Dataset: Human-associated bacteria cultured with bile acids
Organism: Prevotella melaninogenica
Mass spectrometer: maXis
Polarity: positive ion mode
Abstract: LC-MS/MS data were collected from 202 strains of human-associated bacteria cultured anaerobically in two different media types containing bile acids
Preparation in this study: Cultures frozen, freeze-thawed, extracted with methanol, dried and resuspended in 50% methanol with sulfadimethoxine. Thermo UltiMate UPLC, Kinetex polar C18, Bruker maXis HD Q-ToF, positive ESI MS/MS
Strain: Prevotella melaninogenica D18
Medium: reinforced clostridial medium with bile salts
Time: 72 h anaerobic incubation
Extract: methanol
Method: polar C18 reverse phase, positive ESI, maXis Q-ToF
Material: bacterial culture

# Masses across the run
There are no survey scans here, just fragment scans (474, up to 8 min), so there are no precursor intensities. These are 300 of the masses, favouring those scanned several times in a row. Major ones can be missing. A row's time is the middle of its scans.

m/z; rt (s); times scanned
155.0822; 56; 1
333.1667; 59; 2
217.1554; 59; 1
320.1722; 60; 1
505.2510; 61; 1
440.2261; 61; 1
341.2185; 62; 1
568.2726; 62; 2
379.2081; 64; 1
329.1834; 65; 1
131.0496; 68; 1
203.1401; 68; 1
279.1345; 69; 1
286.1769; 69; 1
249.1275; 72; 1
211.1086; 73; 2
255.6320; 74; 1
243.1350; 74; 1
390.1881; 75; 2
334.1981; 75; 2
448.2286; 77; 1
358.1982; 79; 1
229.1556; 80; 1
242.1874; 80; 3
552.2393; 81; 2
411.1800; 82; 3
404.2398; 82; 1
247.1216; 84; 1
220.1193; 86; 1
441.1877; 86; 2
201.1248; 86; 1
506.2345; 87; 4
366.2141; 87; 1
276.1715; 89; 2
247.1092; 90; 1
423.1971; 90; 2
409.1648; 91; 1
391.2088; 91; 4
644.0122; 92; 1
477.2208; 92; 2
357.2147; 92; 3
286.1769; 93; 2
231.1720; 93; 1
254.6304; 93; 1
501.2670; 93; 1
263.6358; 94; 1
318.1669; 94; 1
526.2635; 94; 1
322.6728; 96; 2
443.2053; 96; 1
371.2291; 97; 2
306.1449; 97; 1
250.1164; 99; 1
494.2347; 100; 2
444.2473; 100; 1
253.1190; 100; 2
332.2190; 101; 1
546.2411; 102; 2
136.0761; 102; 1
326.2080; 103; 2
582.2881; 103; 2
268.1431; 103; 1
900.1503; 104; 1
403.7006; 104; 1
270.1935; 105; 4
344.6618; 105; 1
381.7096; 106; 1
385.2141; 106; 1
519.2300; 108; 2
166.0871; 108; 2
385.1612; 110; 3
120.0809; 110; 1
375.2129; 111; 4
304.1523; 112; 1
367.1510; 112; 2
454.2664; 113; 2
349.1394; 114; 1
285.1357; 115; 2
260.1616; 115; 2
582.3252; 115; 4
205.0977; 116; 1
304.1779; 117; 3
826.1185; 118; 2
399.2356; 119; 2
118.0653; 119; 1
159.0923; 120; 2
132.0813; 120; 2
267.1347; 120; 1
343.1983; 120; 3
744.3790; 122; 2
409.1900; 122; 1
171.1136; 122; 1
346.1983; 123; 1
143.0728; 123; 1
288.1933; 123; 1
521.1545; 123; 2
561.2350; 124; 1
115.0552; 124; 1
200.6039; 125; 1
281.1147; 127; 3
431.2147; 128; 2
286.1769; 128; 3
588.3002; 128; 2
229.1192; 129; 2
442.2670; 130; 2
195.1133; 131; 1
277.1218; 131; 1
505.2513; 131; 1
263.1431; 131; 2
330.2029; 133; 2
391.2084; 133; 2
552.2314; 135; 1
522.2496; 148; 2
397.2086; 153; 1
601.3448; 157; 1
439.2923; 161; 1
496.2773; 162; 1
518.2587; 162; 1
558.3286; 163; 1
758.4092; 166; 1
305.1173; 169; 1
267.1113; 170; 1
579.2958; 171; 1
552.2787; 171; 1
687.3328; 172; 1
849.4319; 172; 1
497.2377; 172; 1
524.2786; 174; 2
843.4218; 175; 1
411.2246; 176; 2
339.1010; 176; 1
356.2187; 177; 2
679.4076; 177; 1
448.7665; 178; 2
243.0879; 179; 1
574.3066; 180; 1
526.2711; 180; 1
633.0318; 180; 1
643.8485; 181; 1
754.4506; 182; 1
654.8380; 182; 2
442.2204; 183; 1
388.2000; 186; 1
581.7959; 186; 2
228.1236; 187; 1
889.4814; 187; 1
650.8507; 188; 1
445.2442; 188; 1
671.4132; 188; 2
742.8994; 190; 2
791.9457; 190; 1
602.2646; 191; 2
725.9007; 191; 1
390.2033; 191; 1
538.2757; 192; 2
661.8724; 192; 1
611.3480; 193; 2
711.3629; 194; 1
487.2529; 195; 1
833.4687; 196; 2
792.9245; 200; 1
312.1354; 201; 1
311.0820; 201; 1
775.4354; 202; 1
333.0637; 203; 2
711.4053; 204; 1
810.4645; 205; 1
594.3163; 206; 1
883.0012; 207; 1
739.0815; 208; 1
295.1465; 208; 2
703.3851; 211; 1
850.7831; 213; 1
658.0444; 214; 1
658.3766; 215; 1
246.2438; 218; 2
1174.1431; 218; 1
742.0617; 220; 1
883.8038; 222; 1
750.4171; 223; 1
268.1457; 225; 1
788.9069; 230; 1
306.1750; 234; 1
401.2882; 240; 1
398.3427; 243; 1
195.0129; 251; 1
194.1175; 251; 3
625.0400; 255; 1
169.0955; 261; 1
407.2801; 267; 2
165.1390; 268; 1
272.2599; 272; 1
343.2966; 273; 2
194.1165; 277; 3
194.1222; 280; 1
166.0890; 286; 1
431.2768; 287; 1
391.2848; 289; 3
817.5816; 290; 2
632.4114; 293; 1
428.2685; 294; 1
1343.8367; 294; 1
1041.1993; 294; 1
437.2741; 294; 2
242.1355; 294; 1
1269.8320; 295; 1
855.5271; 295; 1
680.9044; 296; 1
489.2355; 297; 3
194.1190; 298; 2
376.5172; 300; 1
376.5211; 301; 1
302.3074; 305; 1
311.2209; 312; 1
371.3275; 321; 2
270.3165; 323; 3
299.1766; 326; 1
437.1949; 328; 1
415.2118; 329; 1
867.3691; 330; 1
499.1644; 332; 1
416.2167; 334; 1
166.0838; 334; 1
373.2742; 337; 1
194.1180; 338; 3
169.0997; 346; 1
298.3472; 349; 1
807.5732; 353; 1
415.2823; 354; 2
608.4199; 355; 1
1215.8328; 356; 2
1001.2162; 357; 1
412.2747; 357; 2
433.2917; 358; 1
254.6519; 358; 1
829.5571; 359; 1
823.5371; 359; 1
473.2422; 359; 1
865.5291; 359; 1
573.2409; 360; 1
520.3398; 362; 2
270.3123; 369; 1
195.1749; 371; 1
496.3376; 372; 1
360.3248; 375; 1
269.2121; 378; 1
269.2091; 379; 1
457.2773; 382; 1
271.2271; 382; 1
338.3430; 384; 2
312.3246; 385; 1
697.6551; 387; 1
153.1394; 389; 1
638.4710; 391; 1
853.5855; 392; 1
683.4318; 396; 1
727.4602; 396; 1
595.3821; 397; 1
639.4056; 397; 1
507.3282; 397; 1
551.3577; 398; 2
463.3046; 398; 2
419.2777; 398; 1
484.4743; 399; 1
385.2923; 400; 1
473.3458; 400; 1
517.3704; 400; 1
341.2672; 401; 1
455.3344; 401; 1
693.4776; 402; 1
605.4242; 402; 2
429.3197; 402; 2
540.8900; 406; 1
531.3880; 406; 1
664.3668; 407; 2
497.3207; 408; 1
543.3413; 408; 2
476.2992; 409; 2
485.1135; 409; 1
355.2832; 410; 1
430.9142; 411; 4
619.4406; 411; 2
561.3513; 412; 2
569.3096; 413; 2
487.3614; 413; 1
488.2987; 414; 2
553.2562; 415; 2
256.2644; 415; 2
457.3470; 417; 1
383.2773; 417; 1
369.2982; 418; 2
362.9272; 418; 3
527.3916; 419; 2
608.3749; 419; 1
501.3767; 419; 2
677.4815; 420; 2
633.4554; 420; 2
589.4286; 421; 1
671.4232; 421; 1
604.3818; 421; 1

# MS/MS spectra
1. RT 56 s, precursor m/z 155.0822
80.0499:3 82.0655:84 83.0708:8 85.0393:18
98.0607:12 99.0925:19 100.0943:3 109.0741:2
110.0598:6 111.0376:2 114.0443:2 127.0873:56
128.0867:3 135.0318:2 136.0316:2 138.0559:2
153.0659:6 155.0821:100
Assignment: [M+H]+ of C7H10N2O2; probably Cyclo-prolylglycine, O=C1NCC(=O)N2CCCC12 or a near isomer. Estimated probability 0.81. Class: Carboxylic acids and derivatives.
Peak formulas, by exact mass:
  m/z 155.0821 precursor
  m/z 127.0873 C6H11N2O+
  m/z 110.0598 C6H8NO+
  m/z 99.0925 C5H11N2+
  m/z 98.0607 C5H8NO+
  m/z 85.0393 C3H5N2O+
  m/z 82.0655 C5H8N+

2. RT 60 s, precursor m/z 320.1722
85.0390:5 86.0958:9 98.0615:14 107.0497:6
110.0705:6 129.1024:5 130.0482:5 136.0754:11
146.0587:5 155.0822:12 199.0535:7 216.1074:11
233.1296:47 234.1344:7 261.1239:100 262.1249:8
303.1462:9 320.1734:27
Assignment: [M+H]+ of C15H21N5O3; a weak lead is N=C(N)NCCCC1NC(=O)C(Cc2ccc(O)cc2)NC1=O or something close to it. Estimated probability 0.64.
Peak formulas, by exact mass:
  m/z 320.1734 precursor
  m/z 303.1462 C15H19N4O3+
  m/z 261.1239 C14H17N2O3+
  m/z 233.1296 C13H17N2O2+
  m/z 155.0822 C7H11N2O2+
  m/z 136.0754 C8H10NO+
  m/z 129.1024 C6H13N2O+
  m/z 110.0705 C5H8N3+
  m/z 107.0497 C7H7O+
  m/z 86.0958 C5H12N+
  m/z 85.0390 C3H5N2O+

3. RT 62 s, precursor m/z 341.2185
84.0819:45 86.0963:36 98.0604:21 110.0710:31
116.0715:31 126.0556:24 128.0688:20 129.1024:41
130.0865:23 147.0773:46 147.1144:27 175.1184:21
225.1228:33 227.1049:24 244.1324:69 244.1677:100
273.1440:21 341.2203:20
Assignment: [M+H]+ of C16H28N4O4; probably prolylprolyllysine, NCCCCC(NC(=O)C1CCCN1C(=O)C1CCCN1)C(=O)O or a near isomer. This scan alone may not settle the call. Estimated probability 0.71.
Ranked candidates for C16H28N4O4 [M+H]+:
  prolylprolyllysine, NCCCCC(NC(=O)C1CCCN1C(=O)C1CCCN1)C(=O)O, p=0.32
  not listed, p=0.68
Peak formulas, by exact mass:
  m/z 341.2203 precursor
  m/z 244.1324 C15H18NO2+
  m/z 227.1049 C13H13N3O+•
  m/z 225.1228 C11H17N2O3+
  m/z 175.1184 C6H15N4O2+
  m/z 147.0773 C5H11N2O3+
  m/z 130.0865 C6H12NO2+
  m/z 129.1024 C6H13N2O+
  m/z 126.0556 C6H8NO2+
  m/z 116.0715 C5H10NO2+
  m/z 110.0710 C5H8N3+
  m/z 98.0604 C5H8NO+
  m/z 86.0963 C5H12N+

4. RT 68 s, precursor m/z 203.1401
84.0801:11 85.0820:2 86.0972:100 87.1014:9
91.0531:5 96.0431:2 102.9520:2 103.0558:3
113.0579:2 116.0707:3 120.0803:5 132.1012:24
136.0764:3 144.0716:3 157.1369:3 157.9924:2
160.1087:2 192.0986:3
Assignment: [M+H]+ of C9H18N2O3; a weak lead is Ala-Leu, CC(C)CC(NC(=O)C(C)N)C(=O)O or something close to it. Estimated probability 0.50.
Peak formulas, by exact mass:
  m/z 132.1012 C6H14NO2+
  m/z 120.0803 C8H10N+
  m/z 86.0972 C5H12N+
  m/z 84.0801 C5H10N+

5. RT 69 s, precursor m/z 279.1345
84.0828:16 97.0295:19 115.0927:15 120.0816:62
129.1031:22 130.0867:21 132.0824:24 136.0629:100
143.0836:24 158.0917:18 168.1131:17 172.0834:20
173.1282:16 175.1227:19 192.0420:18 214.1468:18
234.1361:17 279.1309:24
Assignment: [M+H]+ of C14H18N2O4; a weak lead is tyrosyl-proline, NC(Cc1ccc(O)cc1)C(=O)N1CCCC1C(=O)O or something close to it. This scan alone may not settle the call. Estimated probability 0.69.
Peak formulas, by exact mass:
  m/z 279.1309 precursor
  m/z 234.1361 C13H18N2O2+•
  m/z 192.0420 C10H8O4+•
  m/z 175.1227 C11H15N2+
  m/z 136.0629 C7H8N2O+•
  m/z 130.0867 C6H12NO2+
  m/z 129.1031 C6H13N2O+
  m/z 120.0816 C8H10N+

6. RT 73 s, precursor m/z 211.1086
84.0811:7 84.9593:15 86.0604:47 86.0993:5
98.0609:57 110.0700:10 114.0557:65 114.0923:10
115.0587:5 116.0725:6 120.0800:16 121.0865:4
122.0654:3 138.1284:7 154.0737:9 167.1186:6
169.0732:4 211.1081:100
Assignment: [M+H]+ of C10H14N2O3; a weak lead is Cyclic-Pro-hyp, O=C1C2CC(O)CN2C(=O)C2CCCN12 or something close to it. Estimated probability 0.61. Class: Carboxylic acids and derivatives.
Peak formulas, by exact mass:
  m/z 211.1081 precursor
  m/z 167.1186 C9H15N2O+
  m/z 154.0737 C7H10N2O2+•
  m/z 120.0800 C8H10N+
  m/z 114.0923 C6H12NO+
  m/z 114.0557 C5H8NO2+
  m/z 98.0609 C5H8NO+
  m/z 86.0604 C4H8NO+
  m/z 84.0811 C5H10N+

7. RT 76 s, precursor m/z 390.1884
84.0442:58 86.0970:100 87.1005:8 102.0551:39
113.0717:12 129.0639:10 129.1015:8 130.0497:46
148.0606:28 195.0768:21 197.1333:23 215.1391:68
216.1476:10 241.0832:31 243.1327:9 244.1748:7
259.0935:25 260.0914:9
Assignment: [M+H]+ of C16H27N3O8; a weak lead is Glu-Leu-Glu, CC(C)CC(NC(=O)C(N)CCC(=O)O)C(=O)NC(CCC(=O)O)C(=O)O or something close to it. Estimated probability 0.60. Class: Polypeptides.
Peak formulas, by exact mass:
  m/z 260.0914 C14H14NO4+
  m/z 259.0935 C10H15N2O6+
  m/z 243.1327 C11H19N2O4+
  m/z 241.0832 C10H13N2O5+
  m/z 215.1391 C10H19N2O3+
  m/z 197.1333 C15H17+
  m/z 195.0768 C9H11N2O3+
  m/z 148.0606 C5H10NO4+
  m/z 130.0497 C5H8NO3+
  m/z 129.1015 C6H13N2O+
  m/z 113.0717 C5H9N2O+
  m/z 102.0551 C4H8NO2+
  m/z 86.0970 C5H12N+
  m/z 84.0442 C4H6NO+

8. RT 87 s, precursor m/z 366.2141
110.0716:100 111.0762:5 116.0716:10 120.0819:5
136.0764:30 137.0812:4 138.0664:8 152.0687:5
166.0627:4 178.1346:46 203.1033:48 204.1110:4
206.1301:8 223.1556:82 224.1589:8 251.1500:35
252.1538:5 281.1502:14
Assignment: [M+H]+ of C17H27N5O4; a weak lead is CCC(C)C(NC(=O)C(N)Cc1cnc[nH]1)C(=O)N1CCCC1C(=O)O or something close to it. Estimated probability 0.52. Class: Carboxylic acids and derivatives.
Ranked candidates for C17H27N5O4 [M+H]+:
  CCC(C)C(NC(=O)C(N)Cc1cnc[nH]1)C(=O)N1CCCC1C(=O)O, p=0.11
  CC(C)CC(NC(=O)C(N)Cc1cnc[nH]1)C(=O)N1CCCC1C(=O)O, p=0.07
  not listed, p=0.82
Peak formulas, by exact mass:
  m/z 281.1502 C14H21N2O4+
  m/z 251.1500 C12H19N4O2+
  m/z 223.1556 C11H19N4O+
  m/z 203.1033 C8H15N2O4+
  m/z 178.1346 C10H16N3+
  m/z 138.0664 C6H8N3O+
  m/z 136.0764 C8H10NO+
  m/z 110.0716 C5H8N3+

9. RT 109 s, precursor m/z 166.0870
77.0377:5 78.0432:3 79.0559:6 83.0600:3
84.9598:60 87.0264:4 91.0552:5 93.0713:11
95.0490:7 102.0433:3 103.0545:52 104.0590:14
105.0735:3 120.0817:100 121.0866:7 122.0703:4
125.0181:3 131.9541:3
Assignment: [M+H]+ of C9H11NO2, probably Phenylalanine, NC(Cc1ccccc1)C(=O)O. This scan alone may not settle the call. Estimated probability 0.77.
Ranked candidates for C9H11NO2 [M+H]+:
  Phenylalanine, NC(Cc1ccccc1)C(=O)O, p=0.77
  not listed, p=0.23
Peak formulas, by exact mass:
  m/z 120.0817 C8H10N+ phenylalanine immonium
  m/z 103.0545 C8H7+
  m/z 95.0490 C6H7O+
  m/z 91.0552 C7H7+ benzyl/tropylium
  m/z 77.0377 C6H5+ phenyl

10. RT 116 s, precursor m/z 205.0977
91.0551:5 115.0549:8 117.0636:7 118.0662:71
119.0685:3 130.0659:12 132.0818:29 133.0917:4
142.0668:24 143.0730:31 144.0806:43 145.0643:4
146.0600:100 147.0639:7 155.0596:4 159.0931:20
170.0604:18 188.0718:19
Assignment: Neutral formula C11H12N2O2 ([M+H]+); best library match Tryptophan, SMILES NC(Cc1c[nH]c2ccccc12)C(=O)O.
Peak formulas, by exact mass:
  m/z 170.0604 C11H8NO+
  m/z 146.0600 C9H8NO+
  m/z 144.0806 C10H10N+
  m/z 143.0730 C10H9N+•
  m/z 130.0659 C9H8N+ indolylmethyl (quinolinium)
  m/z 115.0549 C9H7+
  m/z 91.0551 C7H7+

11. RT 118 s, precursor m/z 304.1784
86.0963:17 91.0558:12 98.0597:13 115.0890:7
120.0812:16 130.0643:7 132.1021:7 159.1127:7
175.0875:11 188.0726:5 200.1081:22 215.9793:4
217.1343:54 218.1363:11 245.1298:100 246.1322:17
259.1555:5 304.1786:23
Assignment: [M+H]+ of C15H21N5O2; probably N=C(N)NCCCC1NC(=O)C(Cc2ccccc2)NC1=O or a near isomer. Estimated probability 0.73. Class: Carboxylic acids and derivatives.
Peak formulas, by exact mass:
  m/z 304.1786 precursor
  m/z 259.1555 C14H19N4O+
  m/z 245.1298 C14H17N2O2+
  m/z 217.1343 C13H17N2O+
  m/z 200.1081 C13H14NO+
  m/z 175.0875 C10H11N2O+
  m/z 159.1127 C7H15N2O2+
  m/z 132.1021 C6H14NO2+
  m/z 130.0643 C9H8N+
  m/z 120.0812 C8H10N+
  m/z 98.0597 C5H8NO+
  m/z 86.0963 C5H12N+

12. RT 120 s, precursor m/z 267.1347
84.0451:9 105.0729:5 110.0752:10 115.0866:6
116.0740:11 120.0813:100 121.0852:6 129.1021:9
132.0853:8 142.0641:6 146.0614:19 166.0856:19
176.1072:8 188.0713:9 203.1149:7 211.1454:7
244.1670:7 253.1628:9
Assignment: [M+H]+ of C13H18N2O4; a weak lead is H-Thr-Phe-OH, CC(O)C(N)C(=O)NC(Cc1ccccc1)C(=O)O or something close to it. Estimated probability 0.56. Class: Carboxylic acids and derivatives.
Peak formulas, by exact mass:
  m/z 188.0713 C11H10NO2+
  m/z 176.1072 C11H14NO+
  m/z 166.0856 C9H12NO2+
  m/z 142.0641 C10H8N+
  m/z 129.1021 C6H13N2O+
  m/z 120.0813 C8H10N+
  m/z 115.0866 C5H11N2O+
  m/z 84.0451 C4H6NO+

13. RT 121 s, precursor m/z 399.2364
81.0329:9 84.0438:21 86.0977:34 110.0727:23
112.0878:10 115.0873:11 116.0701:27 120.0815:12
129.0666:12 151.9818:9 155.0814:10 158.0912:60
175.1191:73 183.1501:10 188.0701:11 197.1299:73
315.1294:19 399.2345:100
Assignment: [M+H]+ of C17H30N6O5; a weak lead is Pyroglutamylisoleucylarginine, CCC(C)C(NC(=O)C1CCC(=O)N1)C(=O)NC(CCCN=C(N)N)C(=O)O or something close to it. Estimated probability 0.65.
Ranked candidates for C17H30N6O5 [M+H]+:
  Pyroglutamylisoleucylarginine, CCC(C)C(NC(=O)C1CCC(=O)N1)C(=O)NC(CCCN=C(N)N)C(=O)O, p=0.14
  CC(C)CC(NC(=O)C1CCC(=O)N1)C(=O)NC(CCCN=C(N)N)C(=O)O, p=0.06
  not listed, p=0.80
Peak formulas, by exact mass:
  m/z 399.2345 precursor
  m/z 188.0701 C11H10NO2+
  m/z 183.1501 C10H19N2O+
  m/z 175.1191 C6H15N4O2+
  m/z 155.0814 C7H11N2O2+
  m/z 129.0666 C5H9N2O2+
  m/z 120.0815 C8H10N+
  m/z 116.0701 C5H10NO2+
  m/z 115.0873 C5H11N2O+
  m/z 112.0878 C5H10N3+
  m/z 84.0438 C4H6NO+
  m/z 81.0329 C5H5O+

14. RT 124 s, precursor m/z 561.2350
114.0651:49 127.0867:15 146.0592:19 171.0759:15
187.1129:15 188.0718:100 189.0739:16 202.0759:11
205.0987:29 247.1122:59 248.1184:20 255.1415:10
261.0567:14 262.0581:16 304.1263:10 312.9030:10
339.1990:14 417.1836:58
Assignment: [M+NH4]+ of C23H34N3O10P; a weak lead is phosphoramidon, CC(C)CC(NP(=O)(O)OC1OC(C)C(O)C(O)C1O)C(=O)NC(Cc1c[nH]c2ccccc12)C(=O)O or something close to it. This scan alone may not settle the call. Estimated probability 0.69.
Ranked candidates for C23H34N3O10P [M+NH4]+:
  phosphoramidon, CC(C)CC(NP(=O)(O)OC1OC(C)C(O)C(O)C1O)C(=O)NC(Cc1c[nH]c2ccccc12)C(=O)O, p=0.35
  not listed, p=0.65
Peak formulas, by exact mass:
  m/z 417.1836 C21H28N3O4P+•
  m/z 262.0581 C8H13N3O5P+
  m/z 247.1122 C18H15O+
  m/z 205.0987 C9H18O3P+
  m/z 171.0759 C7H11N2O3+
  m/z 146.0592 C9H8NO+
  m/z 127.0867 C6H11N2O+

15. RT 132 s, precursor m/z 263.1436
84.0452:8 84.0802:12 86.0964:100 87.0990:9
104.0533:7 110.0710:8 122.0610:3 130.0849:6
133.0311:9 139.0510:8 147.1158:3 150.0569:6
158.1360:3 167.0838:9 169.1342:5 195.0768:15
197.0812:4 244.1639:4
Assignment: [M+H]+ of C11H22N2O3S. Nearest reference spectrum H-Ile-Met-OH, CCC(C)C(N)C(=O)NC(CCSC)C(=O)O; the fit is partial, so an isomer is as likely. The isomer Leu-met (CSCCC(NC(=O)C(N)CC(C)C)C(=O)O) fits about as well.
Peak formulas, by exact mass:
  m/z 169.1342 C9H17N2O+
  m/z 133.0311 C5H9O2S+
  m/z 104.0533 C4H10NS+
  m/z 86.0964 C5H12N+
  m/z 84.0802 C5H10N+
  m/z 84.0452 C4H6NO+

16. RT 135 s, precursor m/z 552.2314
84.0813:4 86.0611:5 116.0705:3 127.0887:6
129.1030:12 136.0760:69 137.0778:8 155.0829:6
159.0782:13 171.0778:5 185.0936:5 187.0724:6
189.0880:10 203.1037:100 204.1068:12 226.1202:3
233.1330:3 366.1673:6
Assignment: [M+H]+ of C24H33N5O10; a weak lead is CC(NC(=O)C(N)CC(=O)O)C(=O)NC(Cc1ccc(O)cc1)C(=O)N1CCCC1C(=O)NC(CO)C(=O)O or something close to it. Estimated probability 0.51.
Ranked candidates for C24H33N5O10 [M+H]+:
  CC(NC(=O)C(N)CC(=O)O)C(=O)NC(Cc1ccc(O)cc1)C(=O)N1CCCC1C(=O)NC(CO)C(=O)O, p=0.07
  NCC(=O)NC(CCC(=O)O)C(=O)NC(Cc1ccc(O)cc1)C(=O)N1CCCC1C(=O)NC(CO)C(=O)O (in silico), p=0.03
  not listed, p=0.90
Peak formulas, by exact mass:
  m/z 203.1037 C8H15N2O4+
  m/z 189.0880 C7H13N2O4+
  m/z 187.0724 C7H11N2O4+
  m/z 159.0782 C9H9N3+•
  m/z 136.0760 C8H10NO+
  m/z 129.1030 C6H13N2O+

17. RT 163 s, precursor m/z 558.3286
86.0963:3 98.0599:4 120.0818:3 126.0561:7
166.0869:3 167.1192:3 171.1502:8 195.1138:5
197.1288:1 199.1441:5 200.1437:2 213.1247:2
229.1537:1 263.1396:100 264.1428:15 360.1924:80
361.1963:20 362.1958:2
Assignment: [M+H]+ of C29H43N5O6; probably CC(C)C(N)C(=O)NC(C(=O)N1CCCC1C(=O)N1CCCC1C(=O)NC(Cc1ccccc1)C(=O)O)C(C)C or a near isomer. Estimated probability 0.78. Class: Polypeptides.
Peak formulas, by exact mass:
  m/z 360.1924 C19H26N3O4+
  m/z 263.1396 C14H19N2O3+
  m/z 199.1441 C10H19N2O2+
  m/z 195.1138 C10H15N2O2+

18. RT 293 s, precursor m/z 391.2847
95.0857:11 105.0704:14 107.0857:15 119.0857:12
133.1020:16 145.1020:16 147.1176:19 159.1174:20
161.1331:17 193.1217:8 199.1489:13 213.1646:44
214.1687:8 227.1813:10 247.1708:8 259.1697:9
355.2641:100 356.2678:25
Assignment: [M+H-H2O]+ of cholic acid (C24H40O5); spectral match. CC(CCC(=O)O)C1CCC2C3C(O)CC4CC(O)CCC4(C)C3CC(O)C12C Regioisomers cannot be ruled out by MS2.
Peak formulas, by exact mass:
  m/z 355.2641 C24H35O2+
  m/z 259.1697 C17H23O2+
  m/z 213.1646 C16H21+
  m/z 199.1489 C15H19+
  m/z 193.1217 C12H17O2+
  m/z 161.1331 C12H17+
  m/z 159.1174 C12H15+
  m/z 147.1176 C11H15+
  m/z 145.1020 C11H13+
  m/z 133.1020 C10H13+
  m/z 119.0857 C9H11+
  m/z 107.0857 C8H11+
  m/z 105.0704 C8H9+
  m/z 95.0857 C7H11+

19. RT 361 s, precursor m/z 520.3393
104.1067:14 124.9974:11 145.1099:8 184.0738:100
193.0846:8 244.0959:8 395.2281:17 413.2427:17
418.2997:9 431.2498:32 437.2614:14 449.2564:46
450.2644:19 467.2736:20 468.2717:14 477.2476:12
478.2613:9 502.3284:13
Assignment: LPC 18:2, C26H50NO7P, [M+H]+; lysophosphatidylcholine by its class-specific fragments. Double-bond position and branching are not determined.
Peak formulas, by exact mass:
  m/z 502.3284 C26H49NO6P+
  m/z 184.0738 C5H15NO4P+
  m/z 104.1067 C5H14NO+

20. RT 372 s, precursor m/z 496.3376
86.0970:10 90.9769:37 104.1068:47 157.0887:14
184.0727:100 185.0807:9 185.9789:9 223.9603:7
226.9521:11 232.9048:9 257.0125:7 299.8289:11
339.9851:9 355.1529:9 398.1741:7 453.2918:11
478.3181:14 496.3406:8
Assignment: Fragments are those of a lysophosphatidylcholine. Mass fits LPC 16:0, C24H50NO7P, as [M+H]+. Branching and the place of the chain on the backbone are not determined.
Peak formulas, by exact mass:
  m/z 496.3406 precursor
  m/z 185.9789 C2H5NO7P+
  m/z 185.0807 C9H13O4+
  m/z 184.0727 C5H15NO4P+
  m/z 157.0887 C11H11N+•
  m/z 104.1068 C5H14NO+
  m/z 86.0970 C5H12N+

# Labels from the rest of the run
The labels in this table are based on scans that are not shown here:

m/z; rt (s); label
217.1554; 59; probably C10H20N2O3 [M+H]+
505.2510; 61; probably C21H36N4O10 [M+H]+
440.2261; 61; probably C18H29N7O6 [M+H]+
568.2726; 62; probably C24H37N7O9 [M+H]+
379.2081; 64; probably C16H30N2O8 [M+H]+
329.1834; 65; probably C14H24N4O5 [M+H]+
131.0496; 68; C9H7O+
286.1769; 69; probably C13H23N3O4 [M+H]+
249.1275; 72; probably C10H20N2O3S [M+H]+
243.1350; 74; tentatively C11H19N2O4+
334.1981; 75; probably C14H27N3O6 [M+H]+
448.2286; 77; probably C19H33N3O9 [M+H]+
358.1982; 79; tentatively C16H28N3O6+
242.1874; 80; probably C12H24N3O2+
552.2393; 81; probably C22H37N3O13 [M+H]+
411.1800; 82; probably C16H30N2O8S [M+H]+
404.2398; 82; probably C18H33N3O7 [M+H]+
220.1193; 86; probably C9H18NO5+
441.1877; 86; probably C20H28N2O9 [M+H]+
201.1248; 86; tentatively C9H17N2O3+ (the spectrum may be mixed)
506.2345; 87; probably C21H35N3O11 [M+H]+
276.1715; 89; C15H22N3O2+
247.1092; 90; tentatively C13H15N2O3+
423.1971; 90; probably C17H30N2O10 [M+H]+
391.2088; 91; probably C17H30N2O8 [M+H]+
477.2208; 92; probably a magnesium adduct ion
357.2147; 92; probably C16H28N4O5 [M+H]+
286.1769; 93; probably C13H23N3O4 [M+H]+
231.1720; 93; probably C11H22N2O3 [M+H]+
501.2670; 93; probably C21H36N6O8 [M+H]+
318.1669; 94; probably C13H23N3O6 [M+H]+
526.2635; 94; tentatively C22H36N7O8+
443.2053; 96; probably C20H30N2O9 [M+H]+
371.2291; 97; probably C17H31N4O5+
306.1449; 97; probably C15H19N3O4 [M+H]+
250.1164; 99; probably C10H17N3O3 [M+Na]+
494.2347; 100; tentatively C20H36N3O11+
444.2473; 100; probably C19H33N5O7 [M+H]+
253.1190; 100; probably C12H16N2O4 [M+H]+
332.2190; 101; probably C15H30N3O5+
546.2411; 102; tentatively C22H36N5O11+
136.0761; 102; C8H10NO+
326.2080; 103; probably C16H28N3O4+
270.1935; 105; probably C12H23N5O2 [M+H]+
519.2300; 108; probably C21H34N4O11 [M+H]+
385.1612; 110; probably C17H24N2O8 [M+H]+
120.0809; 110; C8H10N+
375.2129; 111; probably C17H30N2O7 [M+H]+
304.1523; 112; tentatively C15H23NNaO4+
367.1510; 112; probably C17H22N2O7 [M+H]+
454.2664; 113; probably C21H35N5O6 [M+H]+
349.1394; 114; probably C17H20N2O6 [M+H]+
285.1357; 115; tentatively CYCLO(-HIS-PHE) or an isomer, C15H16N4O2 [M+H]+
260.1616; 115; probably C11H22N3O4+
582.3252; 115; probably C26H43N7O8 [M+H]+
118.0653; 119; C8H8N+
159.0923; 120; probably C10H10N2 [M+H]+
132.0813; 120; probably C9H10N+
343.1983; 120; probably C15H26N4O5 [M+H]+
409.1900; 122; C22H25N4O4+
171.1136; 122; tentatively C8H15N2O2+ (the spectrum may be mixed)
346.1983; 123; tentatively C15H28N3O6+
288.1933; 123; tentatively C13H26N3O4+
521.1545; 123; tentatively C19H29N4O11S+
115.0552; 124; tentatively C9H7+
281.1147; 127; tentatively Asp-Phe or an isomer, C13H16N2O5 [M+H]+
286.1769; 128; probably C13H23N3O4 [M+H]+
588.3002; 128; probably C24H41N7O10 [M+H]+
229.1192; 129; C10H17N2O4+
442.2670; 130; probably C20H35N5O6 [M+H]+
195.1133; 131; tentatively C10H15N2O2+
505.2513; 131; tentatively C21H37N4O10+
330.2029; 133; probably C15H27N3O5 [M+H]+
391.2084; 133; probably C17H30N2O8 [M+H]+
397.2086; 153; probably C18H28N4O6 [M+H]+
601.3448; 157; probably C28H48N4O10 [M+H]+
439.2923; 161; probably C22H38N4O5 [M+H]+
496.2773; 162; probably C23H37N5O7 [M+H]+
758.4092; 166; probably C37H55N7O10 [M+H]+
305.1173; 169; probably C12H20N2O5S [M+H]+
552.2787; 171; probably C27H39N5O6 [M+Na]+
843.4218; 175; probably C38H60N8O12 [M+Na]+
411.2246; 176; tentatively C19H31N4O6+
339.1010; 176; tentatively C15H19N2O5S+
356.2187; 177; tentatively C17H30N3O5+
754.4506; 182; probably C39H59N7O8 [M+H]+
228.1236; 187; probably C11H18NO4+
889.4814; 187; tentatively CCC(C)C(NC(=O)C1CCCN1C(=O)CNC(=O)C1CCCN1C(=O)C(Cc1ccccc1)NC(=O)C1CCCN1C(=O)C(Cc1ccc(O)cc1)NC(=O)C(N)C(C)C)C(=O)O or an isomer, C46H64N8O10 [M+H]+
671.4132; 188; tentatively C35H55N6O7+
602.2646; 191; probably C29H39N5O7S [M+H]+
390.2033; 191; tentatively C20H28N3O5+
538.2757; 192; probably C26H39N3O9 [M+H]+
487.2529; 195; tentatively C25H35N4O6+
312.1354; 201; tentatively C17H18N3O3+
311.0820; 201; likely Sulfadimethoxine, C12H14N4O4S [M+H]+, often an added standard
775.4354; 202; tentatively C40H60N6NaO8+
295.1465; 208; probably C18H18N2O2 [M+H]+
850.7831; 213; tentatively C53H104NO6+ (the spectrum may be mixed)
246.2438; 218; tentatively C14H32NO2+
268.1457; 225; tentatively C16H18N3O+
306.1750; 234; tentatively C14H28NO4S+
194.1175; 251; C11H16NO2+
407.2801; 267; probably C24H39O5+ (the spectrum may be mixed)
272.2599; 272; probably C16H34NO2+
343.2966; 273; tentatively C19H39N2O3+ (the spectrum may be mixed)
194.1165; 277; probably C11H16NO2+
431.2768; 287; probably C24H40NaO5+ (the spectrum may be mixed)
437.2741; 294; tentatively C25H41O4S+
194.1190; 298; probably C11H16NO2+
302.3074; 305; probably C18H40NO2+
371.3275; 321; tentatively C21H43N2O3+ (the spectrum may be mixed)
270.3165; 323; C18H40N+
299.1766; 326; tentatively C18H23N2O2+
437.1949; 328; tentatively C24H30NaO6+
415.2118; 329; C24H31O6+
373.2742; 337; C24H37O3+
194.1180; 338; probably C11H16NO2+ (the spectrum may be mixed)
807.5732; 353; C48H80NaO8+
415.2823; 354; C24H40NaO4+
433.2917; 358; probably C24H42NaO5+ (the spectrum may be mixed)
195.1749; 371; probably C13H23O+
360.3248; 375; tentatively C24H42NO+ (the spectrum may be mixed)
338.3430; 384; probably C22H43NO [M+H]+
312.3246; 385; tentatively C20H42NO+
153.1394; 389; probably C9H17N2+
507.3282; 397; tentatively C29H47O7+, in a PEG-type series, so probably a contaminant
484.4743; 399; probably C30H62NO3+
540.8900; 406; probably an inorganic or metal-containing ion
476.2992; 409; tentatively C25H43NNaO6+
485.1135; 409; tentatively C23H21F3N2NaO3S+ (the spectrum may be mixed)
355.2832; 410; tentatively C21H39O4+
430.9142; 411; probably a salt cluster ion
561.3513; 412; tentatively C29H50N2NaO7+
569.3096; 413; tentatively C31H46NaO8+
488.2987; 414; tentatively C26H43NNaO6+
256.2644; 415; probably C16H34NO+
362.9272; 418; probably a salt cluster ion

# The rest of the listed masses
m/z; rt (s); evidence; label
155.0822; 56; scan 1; likely Cyclo-prolylglycine or an isomer, C7H10N2O2 [M+H]+
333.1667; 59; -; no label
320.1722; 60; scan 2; tentatively N=C(N)NCCCC1NC(=O)C(Cc2ccc(O)cc2)NC1=O or an isomer, C15H21N5O3 [M+H]+
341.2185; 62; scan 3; likely prolylprolyllysine or an isomer, C16H28N4O4 [M+H]+
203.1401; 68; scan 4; tentatively Ala-Leu or an isomer, C9H18N2O3 [M+H]+
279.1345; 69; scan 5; tentatively tyrosyl-proline or an isomer, C14H18N2O4 [M+H]+
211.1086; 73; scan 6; tentatively Cyclic-Pro-hyp or an isomer, C10H14N2O3 [M+H]+
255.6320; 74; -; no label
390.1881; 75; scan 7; tentatively Glu-Leu-Glu or an isomer, C16H27N3O8 [M+H]+
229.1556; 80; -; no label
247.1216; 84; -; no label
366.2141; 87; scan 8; tentatively CCC(C)C(NC(=O)C(N)Cc1cnc[nH]1)C(=O)N1CCCC1C(=O)O or an isomer, C17H27N5O4 [M+H]+
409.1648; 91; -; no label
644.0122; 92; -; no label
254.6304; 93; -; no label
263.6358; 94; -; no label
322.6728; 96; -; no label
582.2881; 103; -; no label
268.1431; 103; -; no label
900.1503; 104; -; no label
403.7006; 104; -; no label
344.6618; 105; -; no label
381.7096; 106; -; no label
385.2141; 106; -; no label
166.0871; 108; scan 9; likely Phenylalanine, C9H11NO2 [M+H]+
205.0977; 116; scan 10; putatively Tryptophan, C11H12N2O2 [M+H]+
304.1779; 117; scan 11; likely N=C(N)NCCCC1NC(=O)C(Cc2ccccc2)NC1=O or an isomer, C15H21N5O2 [M+H]+
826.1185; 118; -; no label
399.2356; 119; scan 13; tentatively Pyroglutamylisoleucylarginine or an isomer, C17H30N6O5 [M+H]+
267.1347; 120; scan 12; tentatively H-Thr-Phe-OH or an isomer, C13H18N2O4 [M+H]+
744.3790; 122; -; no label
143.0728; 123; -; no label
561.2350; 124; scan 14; tentatively phosphoramidon or an isomer, C23H34N3O10P [M+NH4]+
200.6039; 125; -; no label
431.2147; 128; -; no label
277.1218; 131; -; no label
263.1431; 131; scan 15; tentatively H-Ile-Met-OH or an isomer, C11H22N2O3S [M+H]+
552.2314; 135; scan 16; tentatively CC(NC(=O)C(N)CC(=O)O)C(=O)NC(Cc1ccc(O)cc1)C(=O)N1CCCC1C(=O)NC(CO)C(=O)O or an isomer, C24H33N5O10 [M+H]+
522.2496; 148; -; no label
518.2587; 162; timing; probably [M+Na]+ of the molecule that gives 496.2773 (C23H37N5O7)
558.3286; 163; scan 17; likely CC(C)C(N)C(=O)NC(C(=O)N1CCCC1C(=O)N1CCCC1C(=O)NC(Cc1ccccc1)C(=O)O)C(C)C or an isomer, C29H43N5O6 [M+H]+
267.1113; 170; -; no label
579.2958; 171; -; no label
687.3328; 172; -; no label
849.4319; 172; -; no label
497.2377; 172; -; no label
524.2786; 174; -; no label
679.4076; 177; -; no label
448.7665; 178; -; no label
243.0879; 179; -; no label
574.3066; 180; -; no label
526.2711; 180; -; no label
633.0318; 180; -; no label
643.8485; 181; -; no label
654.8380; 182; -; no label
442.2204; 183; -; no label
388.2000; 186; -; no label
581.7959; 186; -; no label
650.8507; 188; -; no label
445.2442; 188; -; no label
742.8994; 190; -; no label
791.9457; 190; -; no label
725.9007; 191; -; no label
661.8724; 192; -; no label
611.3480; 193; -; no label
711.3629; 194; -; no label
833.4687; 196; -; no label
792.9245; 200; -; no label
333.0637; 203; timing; probably [M+Na]+ of the molecule that gives 311.0820 (likely Sulfadimethoxine), often an added standard
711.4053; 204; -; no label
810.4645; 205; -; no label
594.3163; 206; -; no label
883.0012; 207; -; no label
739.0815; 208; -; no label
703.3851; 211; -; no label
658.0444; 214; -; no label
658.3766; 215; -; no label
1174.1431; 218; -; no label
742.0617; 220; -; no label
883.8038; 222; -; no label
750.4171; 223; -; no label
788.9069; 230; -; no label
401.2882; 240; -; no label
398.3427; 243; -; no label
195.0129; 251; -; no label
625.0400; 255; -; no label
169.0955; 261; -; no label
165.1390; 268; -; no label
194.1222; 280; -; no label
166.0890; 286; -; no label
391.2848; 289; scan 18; putatively cholic acid, C24H40O5 [M+H-H2O]+
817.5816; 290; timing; probably [2M+H]+ of the molecule that gives 391.2848 (putatively cholic acid)
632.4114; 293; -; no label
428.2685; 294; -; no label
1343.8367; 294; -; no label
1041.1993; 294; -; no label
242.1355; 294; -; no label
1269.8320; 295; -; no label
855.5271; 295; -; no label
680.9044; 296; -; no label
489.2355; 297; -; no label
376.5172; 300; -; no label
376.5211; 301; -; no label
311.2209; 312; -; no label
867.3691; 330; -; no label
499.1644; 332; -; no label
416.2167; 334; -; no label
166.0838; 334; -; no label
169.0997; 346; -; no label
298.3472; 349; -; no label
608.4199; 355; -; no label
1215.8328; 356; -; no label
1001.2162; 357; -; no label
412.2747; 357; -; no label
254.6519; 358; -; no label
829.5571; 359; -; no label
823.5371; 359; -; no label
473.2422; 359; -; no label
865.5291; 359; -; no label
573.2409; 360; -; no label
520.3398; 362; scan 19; LPC 18:2, C26H50NO7P [M+H]+
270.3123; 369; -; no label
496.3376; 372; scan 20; LPC 16:0, C24H50NO7P [M+H]+
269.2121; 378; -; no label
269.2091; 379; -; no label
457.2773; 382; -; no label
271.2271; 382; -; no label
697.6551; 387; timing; probably [2M+Na]+ of the molecule that gives 338.3430 (C22H43NO)
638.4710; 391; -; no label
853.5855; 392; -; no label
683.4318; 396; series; likely an ethoxylated polymer, one of a series with steps of C2H4O
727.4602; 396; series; likely an ethoxylated polymer, one of a series with steps of C2H4O
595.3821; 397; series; likely an ethoxylated polymer, one of a series with steps of C2H4O
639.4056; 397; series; likely an ethoxylated polymer, one of a series with steps of C2H4O
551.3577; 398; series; likely an ethoxylated polymer, one of a series with steps of C2H4O
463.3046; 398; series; likely an ethoxylated polymer, one of a series with steps of C2H4O
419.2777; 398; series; likely an ethoxylated polymer, one of a series with steps of C2H4O
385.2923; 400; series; likely an ethoxylated polymer, one of a series with steps of C2H4O
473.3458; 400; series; likely an ethoxylated polymer, one of a series with steps of C2H4O
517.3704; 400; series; likely an ethoxylated polymer, one of a series with steps of C2H4O
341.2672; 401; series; likely an ethoxylated polymer, one of a series with steps of C2H4O
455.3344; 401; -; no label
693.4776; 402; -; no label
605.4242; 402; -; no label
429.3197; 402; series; likely an ethoxylated polymer, one of a series with steps of C2H4O
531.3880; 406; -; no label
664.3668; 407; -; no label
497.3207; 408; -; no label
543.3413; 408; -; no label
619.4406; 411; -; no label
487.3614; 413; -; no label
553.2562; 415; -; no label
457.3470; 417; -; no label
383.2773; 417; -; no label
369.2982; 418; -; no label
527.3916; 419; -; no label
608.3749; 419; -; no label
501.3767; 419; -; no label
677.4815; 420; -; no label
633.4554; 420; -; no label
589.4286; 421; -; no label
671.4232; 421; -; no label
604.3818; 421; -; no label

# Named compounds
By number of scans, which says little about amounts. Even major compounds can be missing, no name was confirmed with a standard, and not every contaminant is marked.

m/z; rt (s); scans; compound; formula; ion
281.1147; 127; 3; tentatively Asp-Phe or an isomer; C13H16N2O5; [M+H]+
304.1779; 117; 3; likely N=C(N)NCCCC1NC(=O)C(Cc2ccccc2)NC1=O or an isomer; C15H21N5O2; [M+H]+
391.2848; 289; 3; putatively cholic acid; C24H40O5; [M+H-H2O]+
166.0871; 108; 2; likely Phenylalanine; C9H11NO2; [M+H]+
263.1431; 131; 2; tentatively H-Ile-Met-OH or an isomer; C11H22N2O3S; [M+H]+
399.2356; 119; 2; tentatively Pyroglutamylisoleucylarginine or an isomer; C17H30N6O5; [M+H]+
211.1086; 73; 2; tentatively Cyclic-Pro-hyp or an isomer; C10H14N2O3; [M+H]+
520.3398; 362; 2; LPC 18:2; C26H50NO7P; [M+H]+
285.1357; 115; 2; tentatively CYCLO(-HIS-PHE) or an isomer; C15H16N4O2; [M+H]+
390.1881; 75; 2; tentatively Glu-Leu-Glu or an isomer; C16H27N3O8; [M+H]+
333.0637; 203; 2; likely Sulfadimethoxine, often an added standard; C12H14N4O4S; probably [M+Na]+
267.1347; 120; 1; tentatively H-Thr-Phe-OH or an isomer; C13H18N2O4; [M+H]+
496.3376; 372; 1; LPC 16:0; C24H50NO7P; [M+H]+
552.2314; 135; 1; tentatively CC(NC(=O)C(N)CC(=O)O)C(=O)NC(Cc1ccc(O)cc1)C(=O)N1CCCC1C(=O)NC(CO)C(=O)O or an isomer; C24H33N5O10; [M+H]+
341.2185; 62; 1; likely prolylprolyllysine or an isomer; C16H28N4O4; [M+H]+
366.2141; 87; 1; tentatively CCC(C)C(NC(=O)C(N)Cc1cnc[nH]1)C(=O)N1CCCC1C(=O)O or an isomer; C17H27N5O4; [M+H]+
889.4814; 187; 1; tentatively CCC(C)C(NC(=O)C1CCCN1C(=O)CNC(=O)C1CCCN1C(=O)C(Cc1ccccc1)NC(=O)C1CCCN1C(=O)C(Cc1ccc(O)cc1)NC(=O)C(N)C(C)C)C(=O)O or an isomer; C46H64N8O10; [M+H]+
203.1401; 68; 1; tentatively Ala-Leu or an isomer; C9H18N2O3; [M+H]+
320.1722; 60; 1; tentatively N=C(N)NCCCC1NC(=O)C(Cc2ccc(O)cc2)NC1=O or an isomer; C15H21N5O3; [M+H]+
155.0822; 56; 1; likely Cyclo-prolylglycine or an isomer; C7H10N2O2; [M+H]+
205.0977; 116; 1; putatively Tryptophan; C11H12N2O2; [M+H]+
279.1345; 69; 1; tentatively tyrosyl-proline or an isomer; C14H18N2O4; [M+H]+
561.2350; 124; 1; tentatively phosphoramidon or an isomer; C23H34N3O10P; [M+NH4]+
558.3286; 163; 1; likely CC(C)C(N)C(=O)NC(C(=O)N1CCCC1C(=O)N1CCCC1C(=O)NC(Cc1ccccc1)C(=O)O)C(C)C or an isomer; C29H43N5O6; [M+H]+